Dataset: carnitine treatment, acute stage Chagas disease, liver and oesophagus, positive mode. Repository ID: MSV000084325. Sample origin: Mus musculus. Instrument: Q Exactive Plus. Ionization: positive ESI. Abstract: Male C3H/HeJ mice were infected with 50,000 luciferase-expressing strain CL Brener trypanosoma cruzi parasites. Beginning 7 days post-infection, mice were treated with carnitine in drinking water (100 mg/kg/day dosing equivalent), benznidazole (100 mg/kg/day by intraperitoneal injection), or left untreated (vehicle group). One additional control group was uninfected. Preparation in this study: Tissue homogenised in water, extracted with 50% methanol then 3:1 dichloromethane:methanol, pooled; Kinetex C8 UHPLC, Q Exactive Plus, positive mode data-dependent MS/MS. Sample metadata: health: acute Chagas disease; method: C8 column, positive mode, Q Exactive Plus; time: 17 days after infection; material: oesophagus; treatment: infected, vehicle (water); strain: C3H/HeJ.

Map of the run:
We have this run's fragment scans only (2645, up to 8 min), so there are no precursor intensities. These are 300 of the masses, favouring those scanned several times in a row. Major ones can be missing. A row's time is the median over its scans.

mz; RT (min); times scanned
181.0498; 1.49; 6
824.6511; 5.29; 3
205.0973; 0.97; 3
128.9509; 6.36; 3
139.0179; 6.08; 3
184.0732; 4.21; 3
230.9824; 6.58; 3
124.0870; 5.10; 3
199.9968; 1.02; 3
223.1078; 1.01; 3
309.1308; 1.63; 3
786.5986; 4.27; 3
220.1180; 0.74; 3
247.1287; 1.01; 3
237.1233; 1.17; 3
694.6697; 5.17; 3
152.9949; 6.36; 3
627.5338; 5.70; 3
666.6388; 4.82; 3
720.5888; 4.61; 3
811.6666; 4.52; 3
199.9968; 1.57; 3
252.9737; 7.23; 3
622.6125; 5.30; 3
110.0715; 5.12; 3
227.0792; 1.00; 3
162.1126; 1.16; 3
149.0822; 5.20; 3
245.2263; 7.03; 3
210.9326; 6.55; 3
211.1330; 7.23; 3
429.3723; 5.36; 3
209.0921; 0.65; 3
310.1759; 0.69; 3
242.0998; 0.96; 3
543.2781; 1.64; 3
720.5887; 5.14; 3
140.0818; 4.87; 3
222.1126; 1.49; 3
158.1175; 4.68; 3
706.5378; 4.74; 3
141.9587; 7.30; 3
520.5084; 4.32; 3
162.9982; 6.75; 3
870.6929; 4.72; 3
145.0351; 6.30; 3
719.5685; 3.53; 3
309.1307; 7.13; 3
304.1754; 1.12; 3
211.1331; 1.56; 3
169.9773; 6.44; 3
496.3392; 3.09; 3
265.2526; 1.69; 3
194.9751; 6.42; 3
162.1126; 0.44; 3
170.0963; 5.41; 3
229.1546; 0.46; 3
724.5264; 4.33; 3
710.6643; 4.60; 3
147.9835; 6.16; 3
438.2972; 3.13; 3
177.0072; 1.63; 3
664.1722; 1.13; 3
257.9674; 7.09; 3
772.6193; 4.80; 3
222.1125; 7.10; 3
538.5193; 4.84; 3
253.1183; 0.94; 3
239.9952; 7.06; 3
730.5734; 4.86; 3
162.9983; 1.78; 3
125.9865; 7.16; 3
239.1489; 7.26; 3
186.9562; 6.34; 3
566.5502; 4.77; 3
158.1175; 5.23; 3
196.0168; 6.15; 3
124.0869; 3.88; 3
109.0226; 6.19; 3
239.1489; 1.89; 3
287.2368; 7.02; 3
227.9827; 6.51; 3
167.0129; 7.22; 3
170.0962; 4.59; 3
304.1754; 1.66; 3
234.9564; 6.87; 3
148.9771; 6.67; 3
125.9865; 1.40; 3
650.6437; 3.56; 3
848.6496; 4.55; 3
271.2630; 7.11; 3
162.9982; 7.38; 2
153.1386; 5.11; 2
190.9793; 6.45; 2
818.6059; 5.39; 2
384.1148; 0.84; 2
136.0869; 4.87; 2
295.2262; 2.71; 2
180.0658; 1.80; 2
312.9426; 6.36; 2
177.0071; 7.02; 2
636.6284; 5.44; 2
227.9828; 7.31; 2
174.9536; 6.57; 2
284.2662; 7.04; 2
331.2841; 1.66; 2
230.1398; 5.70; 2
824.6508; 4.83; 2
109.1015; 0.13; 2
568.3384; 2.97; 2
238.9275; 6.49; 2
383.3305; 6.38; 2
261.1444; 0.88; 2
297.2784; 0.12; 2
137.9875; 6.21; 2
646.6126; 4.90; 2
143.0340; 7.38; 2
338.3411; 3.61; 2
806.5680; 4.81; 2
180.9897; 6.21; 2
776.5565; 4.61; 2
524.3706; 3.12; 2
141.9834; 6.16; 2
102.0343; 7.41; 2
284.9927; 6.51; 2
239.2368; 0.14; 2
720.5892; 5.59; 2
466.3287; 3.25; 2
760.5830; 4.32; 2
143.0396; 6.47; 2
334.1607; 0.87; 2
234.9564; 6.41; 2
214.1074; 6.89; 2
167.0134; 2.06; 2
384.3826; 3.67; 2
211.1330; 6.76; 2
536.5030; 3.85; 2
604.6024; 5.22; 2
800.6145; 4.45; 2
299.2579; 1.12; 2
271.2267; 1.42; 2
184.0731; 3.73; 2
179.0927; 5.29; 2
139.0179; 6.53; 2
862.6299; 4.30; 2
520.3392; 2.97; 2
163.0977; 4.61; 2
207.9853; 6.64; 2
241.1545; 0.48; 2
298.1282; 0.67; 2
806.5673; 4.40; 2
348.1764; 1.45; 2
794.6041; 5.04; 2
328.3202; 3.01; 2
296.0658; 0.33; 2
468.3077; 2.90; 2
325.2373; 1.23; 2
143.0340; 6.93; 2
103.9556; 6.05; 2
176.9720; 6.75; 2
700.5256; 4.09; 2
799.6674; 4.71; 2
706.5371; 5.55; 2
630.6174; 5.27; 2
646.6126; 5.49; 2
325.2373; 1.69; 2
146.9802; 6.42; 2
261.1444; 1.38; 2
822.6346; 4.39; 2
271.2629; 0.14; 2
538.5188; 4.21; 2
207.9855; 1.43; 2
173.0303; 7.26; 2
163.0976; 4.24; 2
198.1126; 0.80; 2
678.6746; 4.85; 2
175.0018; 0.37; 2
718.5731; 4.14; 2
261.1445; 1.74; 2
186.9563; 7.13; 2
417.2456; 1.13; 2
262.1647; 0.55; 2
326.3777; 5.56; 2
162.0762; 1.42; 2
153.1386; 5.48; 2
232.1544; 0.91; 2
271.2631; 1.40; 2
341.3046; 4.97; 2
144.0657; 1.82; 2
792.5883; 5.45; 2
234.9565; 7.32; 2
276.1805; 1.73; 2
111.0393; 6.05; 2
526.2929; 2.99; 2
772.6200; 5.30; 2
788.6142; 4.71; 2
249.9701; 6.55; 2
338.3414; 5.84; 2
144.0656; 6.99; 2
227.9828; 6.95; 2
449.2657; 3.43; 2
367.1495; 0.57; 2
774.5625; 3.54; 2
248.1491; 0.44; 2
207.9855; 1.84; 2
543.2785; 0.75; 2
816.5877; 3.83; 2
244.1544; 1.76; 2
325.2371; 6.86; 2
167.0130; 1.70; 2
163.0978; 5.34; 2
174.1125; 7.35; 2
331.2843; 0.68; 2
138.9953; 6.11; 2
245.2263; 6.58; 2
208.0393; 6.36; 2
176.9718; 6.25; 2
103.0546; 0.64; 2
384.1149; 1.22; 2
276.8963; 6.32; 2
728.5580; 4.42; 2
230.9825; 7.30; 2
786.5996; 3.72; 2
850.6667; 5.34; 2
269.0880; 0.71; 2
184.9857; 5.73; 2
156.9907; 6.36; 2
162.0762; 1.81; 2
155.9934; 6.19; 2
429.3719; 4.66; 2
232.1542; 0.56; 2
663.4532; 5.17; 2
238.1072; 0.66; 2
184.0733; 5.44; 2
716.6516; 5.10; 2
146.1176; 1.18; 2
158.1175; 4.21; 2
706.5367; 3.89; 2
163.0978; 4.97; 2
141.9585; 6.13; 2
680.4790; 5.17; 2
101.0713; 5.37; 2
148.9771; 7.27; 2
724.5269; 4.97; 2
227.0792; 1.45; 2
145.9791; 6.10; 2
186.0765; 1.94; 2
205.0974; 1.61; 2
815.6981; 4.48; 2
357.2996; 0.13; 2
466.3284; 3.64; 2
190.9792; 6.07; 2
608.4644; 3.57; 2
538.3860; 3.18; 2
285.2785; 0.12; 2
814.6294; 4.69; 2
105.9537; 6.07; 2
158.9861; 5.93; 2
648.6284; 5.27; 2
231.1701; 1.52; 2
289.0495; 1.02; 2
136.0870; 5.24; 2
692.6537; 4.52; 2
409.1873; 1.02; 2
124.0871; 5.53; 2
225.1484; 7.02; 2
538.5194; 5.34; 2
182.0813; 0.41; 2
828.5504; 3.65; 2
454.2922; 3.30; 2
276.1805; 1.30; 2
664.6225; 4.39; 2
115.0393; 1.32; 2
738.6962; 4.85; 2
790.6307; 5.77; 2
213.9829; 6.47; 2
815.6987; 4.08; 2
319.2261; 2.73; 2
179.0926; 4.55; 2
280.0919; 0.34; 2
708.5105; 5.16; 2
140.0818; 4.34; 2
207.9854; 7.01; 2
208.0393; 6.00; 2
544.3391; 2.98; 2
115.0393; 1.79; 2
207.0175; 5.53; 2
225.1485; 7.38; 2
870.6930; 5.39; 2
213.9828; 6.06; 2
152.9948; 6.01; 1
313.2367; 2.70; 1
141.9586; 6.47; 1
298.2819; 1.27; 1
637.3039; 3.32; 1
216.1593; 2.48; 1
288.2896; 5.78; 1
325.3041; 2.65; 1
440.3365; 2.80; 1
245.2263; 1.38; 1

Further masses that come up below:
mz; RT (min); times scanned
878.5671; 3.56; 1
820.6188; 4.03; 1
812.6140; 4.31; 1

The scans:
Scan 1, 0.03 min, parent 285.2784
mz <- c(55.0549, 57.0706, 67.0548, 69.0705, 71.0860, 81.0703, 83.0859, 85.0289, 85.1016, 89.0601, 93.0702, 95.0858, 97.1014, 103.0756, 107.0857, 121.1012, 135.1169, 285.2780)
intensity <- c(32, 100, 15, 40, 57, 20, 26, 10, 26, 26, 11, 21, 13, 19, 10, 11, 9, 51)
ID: [M+H]+ of C18H36O2; a weak lead is stearic acid, CCCCCCCCCCCCCCCCCC(=O)O or something close to it. Confidence 0.51. Likely class: Fatty Acyls.
Annotated peaks:
m/z 55.0549 C4H7+
m/z 57.0706 C4H9+
m/z 67.0548 C5H7+
m/z 69.0705 C5H9+
m/z 71.0860 C5H11+
m/z 81.0703 C6H9+
m/z 83.0859 C6H11+
m/z 85.1016 C6H13+
m/z 93.0702 C7H9+
m/z 95.0858 C7H11+
m/z 97.1014 C7H13+
m/z 103.0756 C5H11O2+
m/z 107.0857 C8H11+
m/z 121.1012 C9H13+
m/z 135.1169 C10H15+
m/z 285.2780 precursor

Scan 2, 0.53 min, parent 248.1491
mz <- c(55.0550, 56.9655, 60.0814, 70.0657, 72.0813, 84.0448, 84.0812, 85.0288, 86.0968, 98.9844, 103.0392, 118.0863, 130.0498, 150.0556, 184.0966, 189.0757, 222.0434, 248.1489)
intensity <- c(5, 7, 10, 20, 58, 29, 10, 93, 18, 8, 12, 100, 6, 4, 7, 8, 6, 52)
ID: Fragments are those of a acylcarnitine. Mass fits CAR 4:0;O, C11H21NO5, as [M+H]+.
Annotated peaks:
m/z 55.0550 C4H7+
m/z 60.0814 C3H10N+
m/z 70.0657 C4H8N+
m/z 72.0813 C4H10N+
m/z 84.0448 C4H6NO+
m/z 84.0812 C5H10N+
m/z 85.0288 C4H5O2+
m/z 86.0968 C5H12N+
m/z 103.0392 C4H7O3+
m/z 118.0863 C5H12NO2+
m/z 130.0498 C5H8NO3+
m/z 150.0556 C8H8NO2+
m/z 184.0966 C9H14NO3+
m/z 189.0757 C8H13O5+ (C3H9N lost)
m/z 248.1489 precursor

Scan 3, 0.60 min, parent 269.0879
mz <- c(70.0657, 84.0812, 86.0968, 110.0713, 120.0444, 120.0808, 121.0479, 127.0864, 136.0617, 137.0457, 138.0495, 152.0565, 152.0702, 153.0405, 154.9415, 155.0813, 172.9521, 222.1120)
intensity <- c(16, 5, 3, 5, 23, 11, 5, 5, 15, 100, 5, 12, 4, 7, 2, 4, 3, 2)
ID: [M+H]+ of C10H12N4O5; best candidate, uncertain: Inosine, O=c1nc[nH]c2c1ncn2C1OC(CO)C(O)C1O. Confidence 0.57. Likely class: Purine nucleosides.
Chance of each structure for C10H12N4O5 [M+H]+:
Inosine, O=c1nc[nH]c2c1ncn2C1OC(CO)C(O)C1O (57%)
Allopurinol riboside, OCC1OC(n2ncc3c(O)ncnc32)C(O)C1O (16%)
none of these (27%)
Annotated peaks:
m/z 70.0657 C4H8N+
m/z 84.0812 C5H10N+
m/z 110.0713 C5H8N3+
m/z 120.0444 C7H6NO+
m/z 120.0808 C8H10N+
m/z 127.0864 C6H11N2O+
m/z 136.0617 C4H10NO4+
m/z 137.0457 C5H5N4O+
m/z 152.0565 C4H10NO5+
m/z 152.0702 C8H10NO2+
m/z 153.0405 C5H5N4O2+

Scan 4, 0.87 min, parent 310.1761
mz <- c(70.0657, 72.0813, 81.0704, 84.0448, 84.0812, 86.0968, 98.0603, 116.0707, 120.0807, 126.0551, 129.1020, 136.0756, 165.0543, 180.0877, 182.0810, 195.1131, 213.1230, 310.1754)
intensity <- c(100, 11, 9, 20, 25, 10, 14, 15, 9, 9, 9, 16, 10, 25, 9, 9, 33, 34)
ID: Likely Pro-Pro-Pro, O=C(O)C1CCCN1C(=O)C1CCCN1C(=O)C1CCCN1 or a close isomer (C15H23N3O4, [M+H]+). Confidence 0.71. Likely class: Polypeptides.
Annotated peaks:
m/z 70.0657 C4H8N+
m/z 72.0813 C4H10N+
m/z 81.0704 C6H9+
m/z 84.0448 C4H6NO+
m/z 84.0812 C5H10N+
m/z 86.0968 C5H12N+
m/z 98.0603 C5H8NO+
m/z 116.0707 C5H10NO2+
m/z 120.0807 C8H10N+
m/z 126.0551 C6H8NO2+
m/z 129.1020 C6H13N2O+
m/z 136.0756 C8H10NO+
m/z 165.0543 C9H9O3+
m/z 182.0810 C9H12NO3+
m/z 195.1131 C10H15N2O2+
m/z 213.1230 C10H17N2O3+ (C5H7NO lost)
m/z 310.1754 precursor

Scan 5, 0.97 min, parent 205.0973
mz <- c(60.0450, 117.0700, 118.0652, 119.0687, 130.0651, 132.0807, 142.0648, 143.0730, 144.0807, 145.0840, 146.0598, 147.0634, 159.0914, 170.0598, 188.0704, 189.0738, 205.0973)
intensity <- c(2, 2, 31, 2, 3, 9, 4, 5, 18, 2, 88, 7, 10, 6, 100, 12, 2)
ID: Putatively Tryptophan (C11H12N2O2, [M+H]+): c12ccccc1c(CC(N)C(=O)O)c[nH]2 Could also be O=C(O)CNCc1c[nH]c2ccccc12. Class: Indoles and derivatives.
Annotated peaks:
m/z 117.0700 C9H9+ (C2H4N2O2 lost)
m/z 118.0652 C8H8N+ (C3H5NO2 lost)
m/z 130.0651 C9H8N+ (C2H5NO2 lost)
m/z 132.0807 C9H10N+ (C2H3NO2 lost)
m/z 142.0648 C10H8N+ (CH5NO2 lost)
m/z 144.0807 C10H10N+ (CH3NO2 lost)
m/z 146.0598 C9H8NO+ (C2H5NO lost)
m/z 159.0914 C10H11N2+ (CH2O2 lost)
m/z 170.0598 C11H8NO+ (H2O + NH3 lost)
m/z 188.0704 C11H10NO2+ (NH3 lost)
m/z 205.0973 precursor

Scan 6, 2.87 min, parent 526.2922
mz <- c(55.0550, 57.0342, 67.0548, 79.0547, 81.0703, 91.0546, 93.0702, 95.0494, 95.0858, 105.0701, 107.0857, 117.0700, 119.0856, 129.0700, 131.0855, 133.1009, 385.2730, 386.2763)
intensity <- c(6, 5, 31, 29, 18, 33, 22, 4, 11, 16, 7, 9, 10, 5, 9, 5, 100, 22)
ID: Lipid: LPE 22:6 (C27H44NO7P, [M+H]+).
Annotated peaks:
m/z 55.0550 C4H7+
m/z 57.0342 C3H5O+
m/z 67.0548 C5H7+
m/z 79.0547 C6H7+
m/z 81.0703 C6H9+
m/z 91.0546 C7H7+
m/z 93.0702 C7H9+
m/z 95.0494 C6H7O+
m/z 95.0858 C7H11+
m/z 105.0701 C8H9+
m/z 107.0857 C8H11+
m/z 117.0700 C9H9+
m/z 119.0856 C9H11+
m/z 129.0700 C10H9+
m/z 131.0855 C10H11+
m/z 133.1009 C10H13+

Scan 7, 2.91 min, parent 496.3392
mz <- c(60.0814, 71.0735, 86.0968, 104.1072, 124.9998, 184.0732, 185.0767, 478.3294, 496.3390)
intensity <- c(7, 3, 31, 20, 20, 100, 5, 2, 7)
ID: Level 3: LPC 16:0 | C24H50NO7P | [M+H]+.
Annotated peaks:
m/z 60.0814 C3H10N+
m/z 86.0968 C5H12N+
m/z 104.1072 C5H14NO+
m/z 124.9998 C2H6O4P+
m/z 184.0732 C5H15NO4P+
m/z 496.3390 precursor

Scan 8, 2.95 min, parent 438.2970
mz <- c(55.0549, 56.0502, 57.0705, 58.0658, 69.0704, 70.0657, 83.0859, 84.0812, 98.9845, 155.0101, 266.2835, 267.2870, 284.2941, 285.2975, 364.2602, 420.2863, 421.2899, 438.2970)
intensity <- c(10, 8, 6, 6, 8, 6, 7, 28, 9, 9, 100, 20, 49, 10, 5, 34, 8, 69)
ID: [M+H]+ of C21H44NO6P. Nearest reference: LPE O-16:1; the fit is partial. Double-bond position and branching are not determined. Class: ether lysophosphatidylethanolamine.
Annotated peaks:
m/z 83.0859 C6H11+
m/z 84.0812 C5H10N+
m/z 98.9845 H4O4P+
m/z 155.0101 C3H8O5P+
m/z 266.2835 C18H36N+
m/z 284.2941 C18H38NO+
m/z 364.2602 C18H39NO4P+ (C3H6O2 lost)
m/z 420.2863 C21H43NO5P+ (H2O lost)
m/z 438.2970 precursor

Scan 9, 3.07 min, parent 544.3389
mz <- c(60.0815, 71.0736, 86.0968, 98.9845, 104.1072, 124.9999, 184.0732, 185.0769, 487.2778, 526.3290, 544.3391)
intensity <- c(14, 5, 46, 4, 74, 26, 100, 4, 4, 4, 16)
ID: Level 3: LPC 20:4 | C28H50NO7P | [M+H]+.
Annotated peaks:
m/z 60.0815 C3H10N+
m/z 86.0968 C5H12N+
m/z 104.1072 C5H14NO+
m/z 124.9999 C2H6O4P+
m/z 184.0732 C5H15NO4P+
m/z 544.3391 precursor

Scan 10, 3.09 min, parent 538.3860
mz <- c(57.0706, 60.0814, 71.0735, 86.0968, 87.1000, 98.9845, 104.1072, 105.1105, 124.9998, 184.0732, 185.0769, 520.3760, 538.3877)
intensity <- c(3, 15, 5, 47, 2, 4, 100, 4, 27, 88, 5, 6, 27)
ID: Lipid: LPC 19:0 (C27H56NO7P, [M+H]+).
Annotated peaks:
m/z 60.0814 C3H10N+
m/z 86.0968 C5H12N+
m/z 104.1072 C5H14NO+
m/z 124.9998 C2H6O4P+
m/z 184.0732 C5H15NO4P+
m/z 520.3760 C27H55NO6P+ (H2O lost)
m/z 538.3877 precursor

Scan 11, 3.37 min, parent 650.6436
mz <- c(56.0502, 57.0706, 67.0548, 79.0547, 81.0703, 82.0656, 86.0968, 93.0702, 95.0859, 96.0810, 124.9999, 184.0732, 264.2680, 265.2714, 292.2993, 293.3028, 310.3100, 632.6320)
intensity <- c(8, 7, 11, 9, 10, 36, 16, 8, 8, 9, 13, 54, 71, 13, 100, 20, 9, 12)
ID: ceramide; Cer 42:1;O2; C42H83NO3; [M+H]+.
Annotated peaks:
m/z 56.0502 C3H6N+
m/z 57.0706 C4H9+
m/z 67.0548 C5H7+
m/z 79.0547 C6H7+
m/z 81.0703 C6H9+
m/z 82.0656 C5H8N+
m/z 93.0702 C7H9+
m/z 95.0859 C7H11+
m/z 96.0810 C6H10N+
m/z 264.2680 C18H34N+
m/z 292.2993 C20H38N+
m/z 310.3100 C20H40NO+

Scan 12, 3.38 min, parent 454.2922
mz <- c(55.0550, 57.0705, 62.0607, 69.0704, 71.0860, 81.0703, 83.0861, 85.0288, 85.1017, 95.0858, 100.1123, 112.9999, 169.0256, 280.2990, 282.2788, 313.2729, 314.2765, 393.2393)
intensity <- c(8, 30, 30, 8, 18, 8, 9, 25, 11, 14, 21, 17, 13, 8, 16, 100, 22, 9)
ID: lysophosphatidylethanolamine; LPE 16:0; C21H44NO7P; [M+H]+. Branching and the place of the chain on the backbone are not determined.
Annotated peaks:
m/z 55.0550 C4H7+
m/z 57.0705 C4H9+
m/z 62.0607 C2H8NO+
m/z 69.0704 C5H9+
m/z 71.0860 C5H11+
m/z 81.0703 C6H9+
m/z 83.0861 C6H11+
m/z 85.0288 C4H5O2+
m/z 85.1017 C6H13+
m/z 95.0858 C7H11+
m/z 100.1123 C6H14N+
m/z 112.9999 CH6O4P+
m/z 169.0256 C4H10O5P+
m/z 282.2788 C18H36NO+
m/z 313.2729 C19H37O3+
m/z 393.2393 C19H38O6P+ (C2H7NO lost)

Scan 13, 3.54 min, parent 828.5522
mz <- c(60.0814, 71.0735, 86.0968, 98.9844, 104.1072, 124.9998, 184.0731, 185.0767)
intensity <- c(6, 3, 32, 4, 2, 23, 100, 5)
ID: phosphatidylcholine; PC 40:9; C48H78NO8P; [M+H]+.
Annotated peaks:
m/z 60.0814 C3H10N+
m/z 86.0968 C5H12N+
m/z 124.9998 C2H6O4P+
m/z 184.0731 C5H15NO4P+

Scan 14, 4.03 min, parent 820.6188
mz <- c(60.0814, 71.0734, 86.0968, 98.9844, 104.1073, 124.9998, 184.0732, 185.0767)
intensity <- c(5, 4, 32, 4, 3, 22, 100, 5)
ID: [M+H]+ of PC O-40:6, C48H86NO7P (rule-based lipid annotation). Sum composition; the individual chains are not resolved.
Annotated peaks:
m/z 60.0814 C3H10N+
m/z 86.0968 C5H12N+
m/z 124.9998 C2H6O4P+
m/z 184.0732 C5H15NO4P+

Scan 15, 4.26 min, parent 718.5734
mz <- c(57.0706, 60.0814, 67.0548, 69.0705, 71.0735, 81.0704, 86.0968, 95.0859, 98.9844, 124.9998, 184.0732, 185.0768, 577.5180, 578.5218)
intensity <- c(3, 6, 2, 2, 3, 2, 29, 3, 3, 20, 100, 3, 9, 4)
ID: [M+H]+ of PC O-32:1, C40H80NO7P (rule-based lipid annotation).
Annotated peaks:
m/z 60.0814 C3H10N+
m/z 86.0968 C5H12N+
m/z 124.9998 C2H6O4P+
m/z 184.0732 C5H15NO4P+
m/z 577.5180 C37H69O4+

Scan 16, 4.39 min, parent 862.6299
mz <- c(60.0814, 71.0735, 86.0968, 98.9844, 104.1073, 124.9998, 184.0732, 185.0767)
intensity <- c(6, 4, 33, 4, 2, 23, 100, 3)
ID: Fragments are those of a phosphatidylcholine. Mass fits PC 42:6, C50H88NO8P, as [M+H]+.
Annotated peaks:
m/z 60.0814 C3H10N+
m/z 86.0968 C5H12N+
m/z 124.9998 C2H6O4P+
m/z 184.0732 C5H15NO4P+

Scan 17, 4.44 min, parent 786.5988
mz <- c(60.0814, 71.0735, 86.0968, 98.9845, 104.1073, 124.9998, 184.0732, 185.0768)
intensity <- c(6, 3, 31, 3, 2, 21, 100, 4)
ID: [M+H]+ of PC 36:2, C44H84NO8P (rule-based lipid annotation).
Annotated peaks:
m/z 60.0814 C3H10N+
m/z 86.0968 C5H12N+
m/z 124.9998 C2H6O4P+
m/z 184.0732 C5H15NO4P+

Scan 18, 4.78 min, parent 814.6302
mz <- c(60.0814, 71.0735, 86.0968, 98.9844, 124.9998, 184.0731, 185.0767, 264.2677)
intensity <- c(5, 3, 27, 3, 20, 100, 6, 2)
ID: PC 38:2, C46H88NO8P, [M+H]+; phosphatidylcholine by its class-specific fragments.
Annotated peaks:
m/z 60.0814 C3H10N+
m/z 86.0968 C5H12N+
m/z 124.9998 C2H6O4P+
m/z 184.0731 C5H15NO4P+

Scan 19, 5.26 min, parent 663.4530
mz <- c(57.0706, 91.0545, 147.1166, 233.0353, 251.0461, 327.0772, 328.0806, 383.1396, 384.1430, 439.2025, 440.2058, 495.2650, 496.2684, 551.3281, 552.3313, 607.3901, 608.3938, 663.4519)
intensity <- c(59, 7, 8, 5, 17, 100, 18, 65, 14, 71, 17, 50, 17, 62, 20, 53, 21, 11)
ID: Level 3: C42H63O4P | [M+H]+ | Tris(2,4-di-tert-butylphenyl)phosphate or isomer | CC(C)(C)c1ccc(OP(=O)(Oc2ccc(C(C)(C)C)cc2C(C)(C)C)Oc2ccc(C(C)(C)C)cc2C(C)(C)C)c(C(C)(C)C)c1. Class: Organic acids and derivatives / Organic phosphoric acids and derivatives.
Annotated peaks:
m/z 327.0772 C18H16O4P+
m/z 383.1396 C22H24O4P+
m/z 439.2025 C26H32O4P+
m/z 495.2650 C30H40O4P+
m/z 551.3281 C34H48O4P+
m/z 607.3901 C38H56O4P+ (C4H8 lost)
m/z 663.4519 precursor

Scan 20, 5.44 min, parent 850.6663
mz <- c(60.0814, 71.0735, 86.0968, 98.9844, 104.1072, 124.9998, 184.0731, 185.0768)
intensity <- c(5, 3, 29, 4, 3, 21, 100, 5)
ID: ether phosphatidylcholine; PC O-42:5; C50H92NO7P; [M+H]+.
Annotated peaks:
m/z 60.0814 C3H10N+
m/z 86.0968 C5H12N+
m/z 124.9998 C2H6O4P+
m/z 184.0731 C5H15NO4P+

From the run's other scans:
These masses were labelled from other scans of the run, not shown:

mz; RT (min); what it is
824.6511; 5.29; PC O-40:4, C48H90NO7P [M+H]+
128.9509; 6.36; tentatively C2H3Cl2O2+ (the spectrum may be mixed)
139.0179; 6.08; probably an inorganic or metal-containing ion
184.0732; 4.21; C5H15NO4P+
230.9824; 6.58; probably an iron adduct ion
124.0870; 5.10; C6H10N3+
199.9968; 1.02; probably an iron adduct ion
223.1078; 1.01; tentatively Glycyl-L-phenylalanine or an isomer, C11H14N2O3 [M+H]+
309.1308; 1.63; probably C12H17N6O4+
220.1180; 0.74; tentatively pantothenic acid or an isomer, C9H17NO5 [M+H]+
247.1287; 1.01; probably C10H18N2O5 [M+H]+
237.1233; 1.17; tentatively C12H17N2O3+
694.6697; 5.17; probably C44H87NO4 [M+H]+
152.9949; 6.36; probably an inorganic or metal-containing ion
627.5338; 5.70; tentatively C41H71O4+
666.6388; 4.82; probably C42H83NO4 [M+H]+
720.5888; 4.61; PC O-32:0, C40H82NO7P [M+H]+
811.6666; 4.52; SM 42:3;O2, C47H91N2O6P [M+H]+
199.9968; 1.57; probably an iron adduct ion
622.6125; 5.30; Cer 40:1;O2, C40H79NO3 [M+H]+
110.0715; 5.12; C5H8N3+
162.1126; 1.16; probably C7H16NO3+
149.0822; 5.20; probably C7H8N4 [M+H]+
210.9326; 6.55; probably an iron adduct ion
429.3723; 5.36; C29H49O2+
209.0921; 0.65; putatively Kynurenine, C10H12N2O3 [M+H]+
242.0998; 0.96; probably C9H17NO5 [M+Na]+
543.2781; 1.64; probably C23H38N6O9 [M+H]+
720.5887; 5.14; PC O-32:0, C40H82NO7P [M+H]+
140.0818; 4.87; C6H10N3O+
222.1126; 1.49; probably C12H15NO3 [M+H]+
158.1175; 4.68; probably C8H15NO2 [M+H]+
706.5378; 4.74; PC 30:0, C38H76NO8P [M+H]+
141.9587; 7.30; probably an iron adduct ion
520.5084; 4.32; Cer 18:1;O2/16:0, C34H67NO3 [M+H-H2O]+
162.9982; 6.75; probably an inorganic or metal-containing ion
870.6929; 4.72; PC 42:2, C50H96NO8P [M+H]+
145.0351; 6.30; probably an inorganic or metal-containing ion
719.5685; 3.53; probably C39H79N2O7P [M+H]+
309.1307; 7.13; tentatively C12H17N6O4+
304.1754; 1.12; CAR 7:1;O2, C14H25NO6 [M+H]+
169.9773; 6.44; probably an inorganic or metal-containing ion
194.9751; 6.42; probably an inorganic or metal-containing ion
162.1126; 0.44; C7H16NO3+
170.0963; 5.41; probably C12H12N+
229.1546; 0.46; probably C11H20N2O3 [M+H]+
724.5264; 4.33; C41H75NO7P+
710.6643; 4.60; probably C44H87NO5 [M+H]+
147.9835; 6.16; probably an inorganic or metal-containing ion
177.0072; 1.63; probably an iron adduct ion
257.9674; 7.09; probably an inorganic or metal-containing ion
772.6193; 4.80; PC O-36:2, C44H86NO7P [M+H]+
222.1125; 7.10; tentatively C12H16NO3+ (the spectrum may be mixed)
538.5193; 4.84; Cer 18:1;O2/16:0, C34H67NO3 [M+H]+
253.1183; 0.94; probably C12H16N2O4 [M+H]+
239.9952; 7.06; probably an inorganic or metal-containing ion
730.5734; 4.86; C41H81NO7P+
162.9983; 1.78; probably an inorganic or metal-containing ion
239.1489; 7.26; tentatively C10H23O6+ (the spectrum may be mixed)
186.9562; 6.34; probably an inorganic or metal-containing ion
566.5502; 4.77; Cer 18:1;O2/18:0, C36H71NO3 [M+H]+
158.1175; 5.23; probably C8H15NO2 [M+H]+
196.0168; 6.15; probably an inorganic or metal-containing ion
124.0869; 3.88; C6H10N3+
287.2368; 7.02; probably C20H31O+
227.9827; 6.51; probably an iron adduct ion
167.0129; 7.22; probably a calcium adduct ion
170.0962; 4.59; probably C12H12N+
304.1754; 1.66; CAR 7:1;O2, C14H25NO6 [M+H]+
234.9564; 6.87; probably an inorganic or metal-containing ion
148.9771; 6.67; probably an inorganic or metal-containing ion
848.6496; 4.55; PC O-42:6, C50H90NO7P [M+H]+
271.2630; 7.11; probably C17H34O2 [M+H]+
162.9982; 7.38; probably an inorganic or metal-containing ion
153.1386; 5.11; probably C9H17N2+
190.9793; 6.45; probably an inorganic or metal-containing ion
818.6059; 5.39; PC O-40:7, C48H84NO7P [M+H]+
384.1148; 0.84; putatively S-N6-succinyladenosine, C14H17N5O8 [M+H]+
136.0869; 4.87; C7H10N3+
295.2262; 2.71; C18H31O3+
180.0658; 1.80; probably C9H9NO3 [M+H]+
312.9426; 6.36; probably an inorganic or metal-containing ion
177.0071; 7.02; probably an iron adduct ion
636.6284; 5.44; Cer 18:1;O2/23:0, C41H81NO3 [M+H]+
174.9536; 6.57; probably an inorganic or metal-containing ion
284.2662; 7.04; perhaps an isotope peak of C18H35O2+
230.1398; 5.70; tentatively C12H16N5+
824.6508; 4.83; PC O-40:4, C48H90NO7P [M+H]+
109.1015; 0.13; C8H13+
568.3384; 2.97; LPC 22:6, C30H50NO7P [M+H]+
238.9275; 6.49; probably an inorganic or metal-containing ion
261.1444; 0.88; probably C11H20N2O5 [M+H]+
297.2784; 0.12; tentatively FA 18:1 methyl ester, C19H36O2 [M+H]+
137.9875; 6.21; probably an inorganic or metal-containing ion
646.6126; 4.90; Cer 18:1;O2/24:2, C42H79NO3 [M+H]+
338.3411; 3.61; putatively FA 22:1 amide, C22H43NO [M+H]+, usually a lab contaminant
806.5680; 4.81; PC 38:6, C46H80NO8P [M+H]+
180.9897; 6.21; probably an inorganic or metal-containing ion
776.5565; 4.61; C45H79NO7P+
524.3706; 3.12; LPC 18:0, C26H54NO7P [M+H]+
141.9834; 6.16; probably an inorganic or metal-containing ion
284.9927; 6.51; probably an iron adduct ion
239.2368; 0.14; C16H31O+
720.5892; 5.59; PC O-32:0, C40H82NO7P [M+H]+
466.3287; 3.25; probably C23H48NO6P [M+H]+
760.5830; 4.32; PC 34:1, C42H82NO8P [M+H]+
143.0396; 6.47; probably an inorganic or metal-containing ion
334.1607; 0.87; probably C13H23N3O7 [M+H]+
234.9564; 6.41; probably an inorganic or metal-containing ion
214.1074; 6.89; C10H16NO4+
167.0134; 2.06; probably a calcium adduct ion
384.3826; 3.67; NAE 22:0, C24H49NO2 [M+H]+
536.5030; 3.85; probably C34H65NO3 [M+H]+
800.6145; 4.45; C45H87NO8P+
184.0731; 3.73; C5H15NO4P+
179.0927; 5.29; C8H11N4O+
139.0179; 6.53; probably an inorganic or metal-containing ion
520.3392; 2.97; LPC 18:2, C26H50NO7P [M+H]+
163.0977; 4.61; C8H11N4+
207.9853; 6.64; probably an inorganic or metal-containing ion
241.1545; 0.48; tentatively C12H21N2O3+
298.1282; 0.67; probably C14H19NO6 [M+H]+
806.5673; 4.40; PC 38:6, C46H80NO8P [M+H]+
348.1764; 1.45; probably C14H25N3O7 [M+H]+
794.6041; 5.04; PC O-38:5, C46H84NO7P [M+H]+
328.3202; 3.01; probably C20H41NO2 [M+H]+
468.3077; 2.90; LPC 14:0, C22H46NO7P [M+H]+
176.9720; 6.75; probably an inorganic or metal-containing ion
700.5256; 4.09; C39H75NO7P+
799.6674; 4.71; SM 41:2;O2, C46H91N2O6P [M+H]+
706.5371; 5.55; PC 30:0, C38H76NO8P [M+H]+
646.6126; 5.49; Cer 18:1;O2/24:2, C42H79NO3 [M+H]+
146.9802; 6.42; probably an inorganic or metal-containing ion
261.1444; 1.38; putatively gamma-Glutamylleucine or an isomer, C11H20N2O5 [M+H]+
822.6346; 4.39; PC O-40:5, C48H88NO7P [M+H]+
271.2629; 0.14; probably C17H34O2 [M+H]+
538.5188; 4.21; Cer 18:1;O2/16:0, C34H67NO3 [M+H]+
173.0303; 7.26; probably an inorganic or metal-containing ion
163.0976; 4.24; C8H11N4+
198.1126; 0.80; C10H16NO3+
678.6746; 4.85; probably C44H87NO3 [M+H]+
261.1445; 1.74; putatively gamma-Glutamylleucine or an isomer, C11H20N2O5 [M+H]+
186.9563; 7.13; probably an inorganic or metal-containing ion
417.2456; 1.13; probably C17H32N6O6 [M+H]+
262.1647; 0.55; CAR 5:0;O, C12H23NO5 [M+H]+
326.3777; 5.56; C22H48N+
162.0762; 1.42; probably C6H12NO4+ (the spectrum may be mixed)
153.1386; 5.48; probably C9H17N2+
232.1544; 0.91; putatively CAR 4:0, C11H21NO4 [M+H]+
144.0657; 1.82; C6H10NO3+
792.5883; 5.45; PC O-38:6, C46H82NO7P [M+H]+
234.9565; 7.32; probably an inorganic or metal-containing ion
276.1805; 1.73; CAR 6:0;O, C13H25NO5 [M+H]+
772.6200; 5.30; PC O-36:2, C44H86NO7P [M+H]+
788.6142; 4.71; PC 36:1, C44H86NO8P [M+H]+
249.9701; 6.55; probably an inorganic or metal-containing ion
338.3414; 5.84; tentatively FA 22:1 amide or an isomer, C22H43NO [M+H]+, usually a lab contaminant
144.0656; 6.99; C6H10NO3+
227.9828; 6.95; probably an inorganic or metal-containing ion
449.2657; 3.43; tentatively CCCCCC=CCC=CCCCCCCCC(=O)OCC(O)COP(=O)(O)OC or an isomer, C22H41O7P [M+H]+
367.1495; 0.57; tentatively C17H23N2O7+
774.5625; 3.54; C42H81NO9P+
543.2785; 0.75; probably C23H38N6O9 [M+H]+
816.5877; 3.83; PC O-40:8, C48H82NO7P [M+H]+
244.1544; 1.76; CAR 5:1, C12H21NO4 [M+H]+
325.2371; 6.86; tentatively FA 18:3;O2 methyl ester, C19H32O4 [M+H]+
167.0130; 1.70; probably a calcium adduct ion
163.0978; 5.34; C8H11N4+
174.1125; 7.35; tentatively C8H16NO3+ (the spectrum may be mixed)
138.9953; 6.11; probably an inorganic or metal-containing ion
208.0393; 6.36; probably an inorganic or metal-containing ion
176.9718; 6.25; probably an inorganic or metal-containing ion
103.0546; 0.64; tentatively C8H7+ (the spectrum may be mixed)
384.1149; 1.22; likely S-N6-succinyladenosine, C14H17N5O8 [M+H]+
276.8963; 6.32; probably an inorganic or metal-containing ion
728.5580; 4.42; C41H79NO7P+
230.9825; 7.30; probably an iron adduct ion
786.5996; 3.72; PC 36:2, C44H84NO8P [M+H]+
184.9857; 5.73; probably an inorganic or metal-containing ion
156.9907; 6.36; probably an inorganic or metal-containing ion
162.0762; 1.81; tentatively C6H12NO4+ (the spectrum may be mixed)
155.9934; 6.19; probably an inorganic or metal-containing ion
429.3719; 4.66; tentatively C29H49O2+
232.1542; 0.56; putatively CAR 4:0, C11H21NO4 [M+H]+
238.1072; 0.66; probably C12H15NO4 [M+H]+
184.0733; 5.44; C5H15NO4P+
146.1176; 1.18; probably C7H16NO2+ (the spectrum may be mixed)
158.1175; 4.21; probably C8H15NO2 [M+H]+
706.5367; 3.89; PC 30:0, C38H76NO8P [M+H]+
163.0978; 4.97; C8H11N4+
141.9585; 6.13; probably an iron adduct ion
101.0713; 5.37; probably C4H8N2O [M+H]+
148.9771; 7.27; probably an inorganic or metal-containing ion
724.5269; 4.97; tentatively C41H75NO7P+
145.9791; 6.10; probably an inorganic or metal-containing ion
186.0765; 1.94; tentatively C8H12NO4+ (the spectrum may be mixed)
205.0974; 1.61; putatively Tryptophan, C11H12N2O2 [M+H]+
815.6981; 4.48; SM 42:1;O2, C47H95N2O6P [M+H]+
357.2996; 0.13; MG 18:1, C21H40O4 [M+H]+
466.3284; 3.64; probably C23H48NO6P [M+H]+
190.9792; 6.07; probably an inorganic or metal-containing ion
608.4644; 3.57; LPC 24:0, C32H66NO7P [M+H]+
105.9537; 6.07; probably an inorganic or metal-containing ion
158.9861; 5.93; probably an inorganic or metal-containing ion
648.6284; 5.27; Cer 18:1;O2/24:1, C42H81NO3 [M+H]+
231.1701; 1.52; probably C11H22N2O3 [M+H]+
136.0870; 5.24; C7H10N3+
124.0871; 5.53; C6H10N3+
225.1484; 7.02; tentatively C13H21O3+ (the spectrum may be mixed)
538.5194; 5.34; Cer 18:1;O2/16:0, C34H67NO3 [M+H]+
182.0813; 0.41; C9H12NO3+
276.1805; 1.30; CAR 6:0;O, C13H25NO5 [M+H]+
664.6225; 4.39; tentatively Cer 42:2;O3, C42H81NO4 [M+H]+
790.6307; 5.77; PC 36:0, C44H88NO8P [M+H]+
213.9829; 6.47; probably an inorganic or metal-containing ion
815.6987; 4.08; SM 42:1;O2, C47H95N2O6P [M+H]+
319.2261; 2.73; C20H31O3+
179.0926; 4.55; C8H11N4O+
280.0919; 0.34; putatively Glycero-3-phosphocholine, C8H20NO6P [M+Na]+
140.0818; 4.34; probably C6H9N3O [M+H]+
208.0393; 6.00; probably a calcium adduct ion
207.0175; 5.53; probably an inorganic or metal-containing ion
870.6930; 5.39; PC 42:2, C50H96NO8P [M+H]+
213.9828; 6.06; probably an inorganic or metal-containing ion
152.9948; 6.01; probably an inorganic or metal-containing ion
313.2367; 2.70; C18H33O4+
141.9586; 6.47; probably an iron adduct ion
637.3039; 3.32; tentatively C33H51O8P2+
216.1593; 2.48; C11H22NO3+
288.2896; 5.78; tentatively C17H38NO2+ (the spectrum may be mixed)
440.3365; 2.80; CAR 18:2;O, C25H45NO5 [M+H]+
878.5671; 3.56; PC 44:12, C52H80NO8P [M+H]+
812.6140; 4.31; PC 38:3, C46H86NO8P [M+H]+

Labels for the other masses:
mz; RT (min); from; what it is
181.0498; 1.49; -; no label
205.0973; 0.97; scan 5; putatively Tryptophan or an isomer, C11H12N2O2 [M+H]+
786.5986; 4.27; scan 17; PC 36:2, C44H84NO8P [M+H]+
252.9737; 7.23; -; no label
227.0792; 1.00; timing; probably [M+Na]+ of the molecule that gives 205.0973 (putatively Tryptophan or an isomer)
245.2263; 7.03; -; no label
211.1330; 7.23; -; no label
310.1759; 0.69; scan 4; likely Pro-Pro-Pro or an isomer, C15H23N3O4 [M+H]+
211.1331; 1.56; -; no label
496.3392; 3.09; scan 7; LPC 16:0, C24H50NO7P [M+H]+
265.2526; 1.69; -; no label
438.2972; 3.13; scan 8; tentatively LPE O-16:1 or an isomer, C21H44NO6P [M+H]+
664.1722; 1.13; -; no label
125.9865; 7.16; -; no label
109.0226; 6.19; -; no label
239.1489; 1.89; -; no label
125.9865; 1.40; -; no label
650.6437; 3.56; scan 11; Cer 42:1;O2, C42H83NO3 [M+H]+
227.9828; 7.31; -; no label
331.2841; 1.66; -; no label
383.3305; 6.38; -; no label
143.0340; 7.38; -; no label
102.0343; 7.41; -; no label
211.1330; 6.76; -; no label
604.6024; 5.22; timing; probably [M+H-H2O]+ of the molecule that gives 622.6125 (Cer 40:1;O2)
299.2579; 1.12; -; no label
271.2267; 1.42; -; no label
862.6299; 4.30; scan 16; PC 42:6, C50H88NO8P [M+H]+
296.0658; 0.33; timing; probably [M+K]+ of the molecule that gives 280.0919 (putatively Glycero-3-phosphocholine)
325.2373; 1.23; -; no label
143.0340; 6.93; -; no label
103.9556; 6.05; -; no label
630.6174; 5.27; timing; probably [M+H-H2O]+ of the molecule that gives 648.6284 (Cer 18:1;O2/24:1)
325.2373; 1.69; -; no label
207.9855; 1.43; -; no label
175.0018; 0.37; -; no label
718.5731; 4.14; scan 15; PC O-32:1, C40H80NO7P [M+H]+
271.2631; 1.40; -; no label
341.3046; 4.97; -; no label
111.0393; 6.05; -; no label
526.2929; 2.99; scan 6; LPE 22:6, C27H44NO7P [M+H]+
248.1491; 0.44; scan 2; CAR 4:0;O, C11H21NO5 [M+H]+
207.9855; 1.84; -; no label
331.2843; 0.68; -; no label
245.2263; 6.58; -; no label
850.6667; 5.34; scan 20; PC O-42:5, C50H92NO7P [M+H]+
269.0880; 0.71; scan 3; tentatively Inosine, C10H12N4O5 [M+H]+
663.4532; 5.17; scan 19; tentatively Tris(2,4-di-tert-butylphenyl)phosphate or an isomer, C42H63O4P [M+H]+, usually a lab contaminant
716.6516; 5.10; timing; probably [M+Na]+ of the molecule that gives 694.6697 (C44H87NO4)
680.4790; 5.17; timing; probably [M+NH4]+ of the molecule that gives 663.4532 (tentatively Tris(2,4-di-tert-butylphenyl)phosphate or an isomer), usually a lab contaminant
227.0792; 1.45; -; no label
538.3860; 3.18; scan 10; LPC 19:0, C27H56NO7P [M+H]+
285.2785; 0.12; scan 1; tentatively stearic acid or an isomer, C18H36O2 [M+H]+
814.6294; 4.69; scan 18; PC 38:2, C46H88NO8P [M+H]+
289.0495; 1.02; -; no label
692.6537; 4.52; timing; probably [M+H-H2O]+ of the molecule that gives 710.6643 (C44H87NO5)
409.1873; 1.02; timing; probably [2M+H]+ of the molecule that gives 205.0973 (putatively Tryptophan or an isomer)
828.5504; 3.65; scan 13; PC 40:9, C48H78NO8P [M+H]+
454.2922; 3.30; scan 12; LPE 16:0, C21H44NO7P [M+H]+
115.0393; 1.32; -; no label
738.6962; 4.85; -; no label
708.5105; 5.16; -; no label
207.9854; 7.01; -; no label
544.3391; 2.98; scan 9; LPC 20:4, C28H50NO7P [M+H]+
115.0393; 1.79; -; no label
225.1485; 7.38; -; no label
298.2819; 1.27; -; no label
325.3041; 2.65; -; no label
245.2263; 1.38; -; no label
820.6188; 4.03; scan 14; PC O-40:6, C48H86NO7P [M+H]+

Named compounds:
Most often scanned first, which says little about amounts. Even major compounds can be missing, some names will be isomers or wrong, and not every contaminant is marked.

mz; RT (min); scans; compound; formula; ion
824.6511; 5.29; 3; PC O-40:4; C48H90NO7P; [M+H]+
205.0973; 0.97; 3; putatively Tryptophan or an isomer; C11H12N2O2; [M+H]+
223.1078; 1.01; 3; tentatively Glycyl-L-phenylalanine or an isomer; C11H14N2O3; [M+H]+
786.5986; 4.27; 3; PC 36:2; C44H84NO8P; [M+H]+
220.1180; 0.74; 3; tentatively pantothenic acid or an isomer; C9H17NO5; [M+H]+
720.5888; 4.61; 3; PC O-32:0; C40H82NO7P; [M+H]+
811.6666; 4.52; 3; SM 42:3;O2; C47H91N2O6P; [M+H]+
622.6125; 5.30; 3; Cer 40:1;O2; C40H79NO3; [M+H]+
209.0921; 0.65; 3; putatively Kynurenine; C10H12N2O3; [M+H]+
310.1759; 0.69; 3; likely Pro-Pro-Pro or an isomer; C15H23N3O4; [M+H]+
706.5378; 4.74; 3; PC 30:0; C38H76NO8P; [M+H]+
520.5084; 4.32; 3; Cer 18:1;O2/16:0; C34H67NO3; [M+H-H2O]+
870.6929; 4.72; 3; PC 42:2; C50H96NO8P; [M+H]+
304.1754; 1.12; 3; CAR 7:1;O2; C14H25NO6; [M+H]+
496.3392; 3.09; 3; LPC 16:0; C24H50NO7P; [M+H]+
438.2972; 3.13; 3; tentatively LPE O-16:1 or an isomer; C21H44NO6P; [M+H]+
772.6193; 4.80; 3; PC O-36:2; C44H86NO7P; [M+H]+
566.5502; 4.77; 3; Cer 18:1;O2/18:0; C36H71NO3; [M+H]+
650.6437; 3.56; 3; Cer 42:1;O2; C42H83NO3; [M+H]+
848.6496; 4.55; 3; PC O-42:6; C50H90NO7P; [M+H]+
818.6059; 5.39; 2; PC O-40:7; C48H84NO7P; [M+H]+
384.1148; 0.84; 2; putatively S-N6-succinyladenosine; C14H17N5O8; [M+H]+
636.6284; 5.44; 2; Cer 18:1;O2/23:0; C41H81NO3; [M+H]+
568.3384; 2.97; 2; LPC 22:6; C30H50NO7P; [M+H]+
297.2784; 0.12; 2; tentatively FA 18:1 methyl ester; C19H36O2; [M+H]+
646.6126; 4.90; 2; Cer 18:1;O2/24:2; C42H79NO3; [M+H]+
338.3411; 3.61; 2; putatively FA 22:1 amide, usually a lab contaminant; C22H43NO; [M+H]+
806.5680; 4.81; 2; PC 38:6; C46H80NO8P; [M+H]+
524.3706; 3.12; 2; LPC 18:0; C26H54NO7P; [M+H]+
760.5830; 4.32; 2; PC 34:1; C42H82NO8P; [M+H]+
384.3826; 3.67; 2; NAE 22:0; C24H49NO2; [M+H]+
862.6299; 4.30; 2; PC 42:6; C50H88NO8P; [M+H]+
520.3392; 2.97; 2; LPC 18:2; C26H50NO7P; [M+H]+
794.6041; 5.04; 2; PC O-38:5; C46H84NO7P; [M+H]+
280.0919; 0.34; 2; putatively Glycero-3-phosphocholine; C8H20NO6P; [M+Na]+
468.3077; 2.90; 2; LPC 14:0; C22H46NO7P; [M+H]+
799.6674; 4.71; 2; SM 41:2;O2; C46H91N2O6P; [M+H]+
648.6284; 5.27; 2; Cer 18:1;O2/24:1; C42H81NO3; [M+H]+
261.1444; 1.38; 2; putatively gamma-Glutamylleucine or an isomer; C11H20N2O5; [M+H]+
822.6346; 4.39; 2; PC O-40:5; C48H88NO7P; [M+H]+
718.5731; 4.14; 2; PC O-32:1; C40H80NO7P; [M+H]+
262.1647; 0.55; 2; CAR 5:0;O; C12H23NO5; [M+H]+
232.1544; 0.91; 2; putatively CAR 4:0; C11H21NO4; [M+H]+
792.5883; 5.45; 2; PC O-38:6; C46H82NO7P; [M+H]+
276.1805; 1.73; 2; CAR 6:0;O; C13H25NO5; [M+H]+
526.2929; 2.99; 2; LPE 22:6; C27H44NO7P; [M+H]+
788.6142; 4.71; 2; PC 36:1; C44H86NO8P; [M+H]+
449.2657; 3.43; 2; tentatively CCCCCC=CCC=CCCCCCCCC(=O)OCC(O)COP(=O)(O)OC or an isomer; C22H41O7P; [M+H]+
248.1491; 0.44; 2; CAR 4:0;O; C11H21NO5; [M+H]+
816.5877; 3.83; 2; PC O-40:8; C48H82NO7P; [M+H]+
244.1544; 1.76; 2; CAR 5:1; C12H21NO4; [M+H]+
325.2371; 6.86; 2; tentatively FA 18:3;O2 methyl ester; C19H32O4; [M+H]+
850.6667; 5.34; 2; PC O-42:5; C50H92NO7P; [M+H]+
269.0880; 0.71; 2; tentatively Inosine; C10H12N4O5; [M+H]+
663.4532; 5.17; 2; tentatively Tris(2,4-di-tert-butylphenyl)phosphate or an isomer, usually a lab contaminant; C42H63O4P; [M+H]+
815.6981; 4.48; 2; SM 42:1;O2; C47H95N2O6P; [M+H]+
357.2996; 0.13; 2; MG 18:1; C21H40O4; [M+H]+
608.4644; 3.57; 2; LPC 24:0; C32H66NO7P; [M+H]+
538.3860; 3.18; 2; LPC 19:0; C27H56NO7P; [M+H]+
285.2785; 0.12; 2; tentatively stearic acid or an isomer; C18H36O2; [M+H]+
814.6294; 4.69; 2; PC 38:2; C46H88NO8P; [M+H]+
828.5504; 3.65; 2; PC 40:9; C48H78NO8P; [M+H]+
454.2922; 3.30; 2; LPE 16:0; C21H44NO7P; [M+H]+
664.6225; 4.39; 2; tentatively Cer 42:2;O3; C42H81NO4; [M+H]+
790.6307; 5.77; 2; PC 36:0; C44H88NO8P; [M+H]+
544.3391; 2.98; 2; LPC 20:4; C28H50NO7P; [M+H]+
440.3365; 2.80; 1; CAR 18:2;O; C25H45NO5; [M+H]+
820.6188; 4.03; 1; PC O-40:6; C48H86NO7P; [M+H]+
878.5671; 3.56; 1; PC 44:12; C52H80NO8P; [M+H]+
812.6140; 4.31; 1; PC 38:3; C46H86NO8P; [M+H]+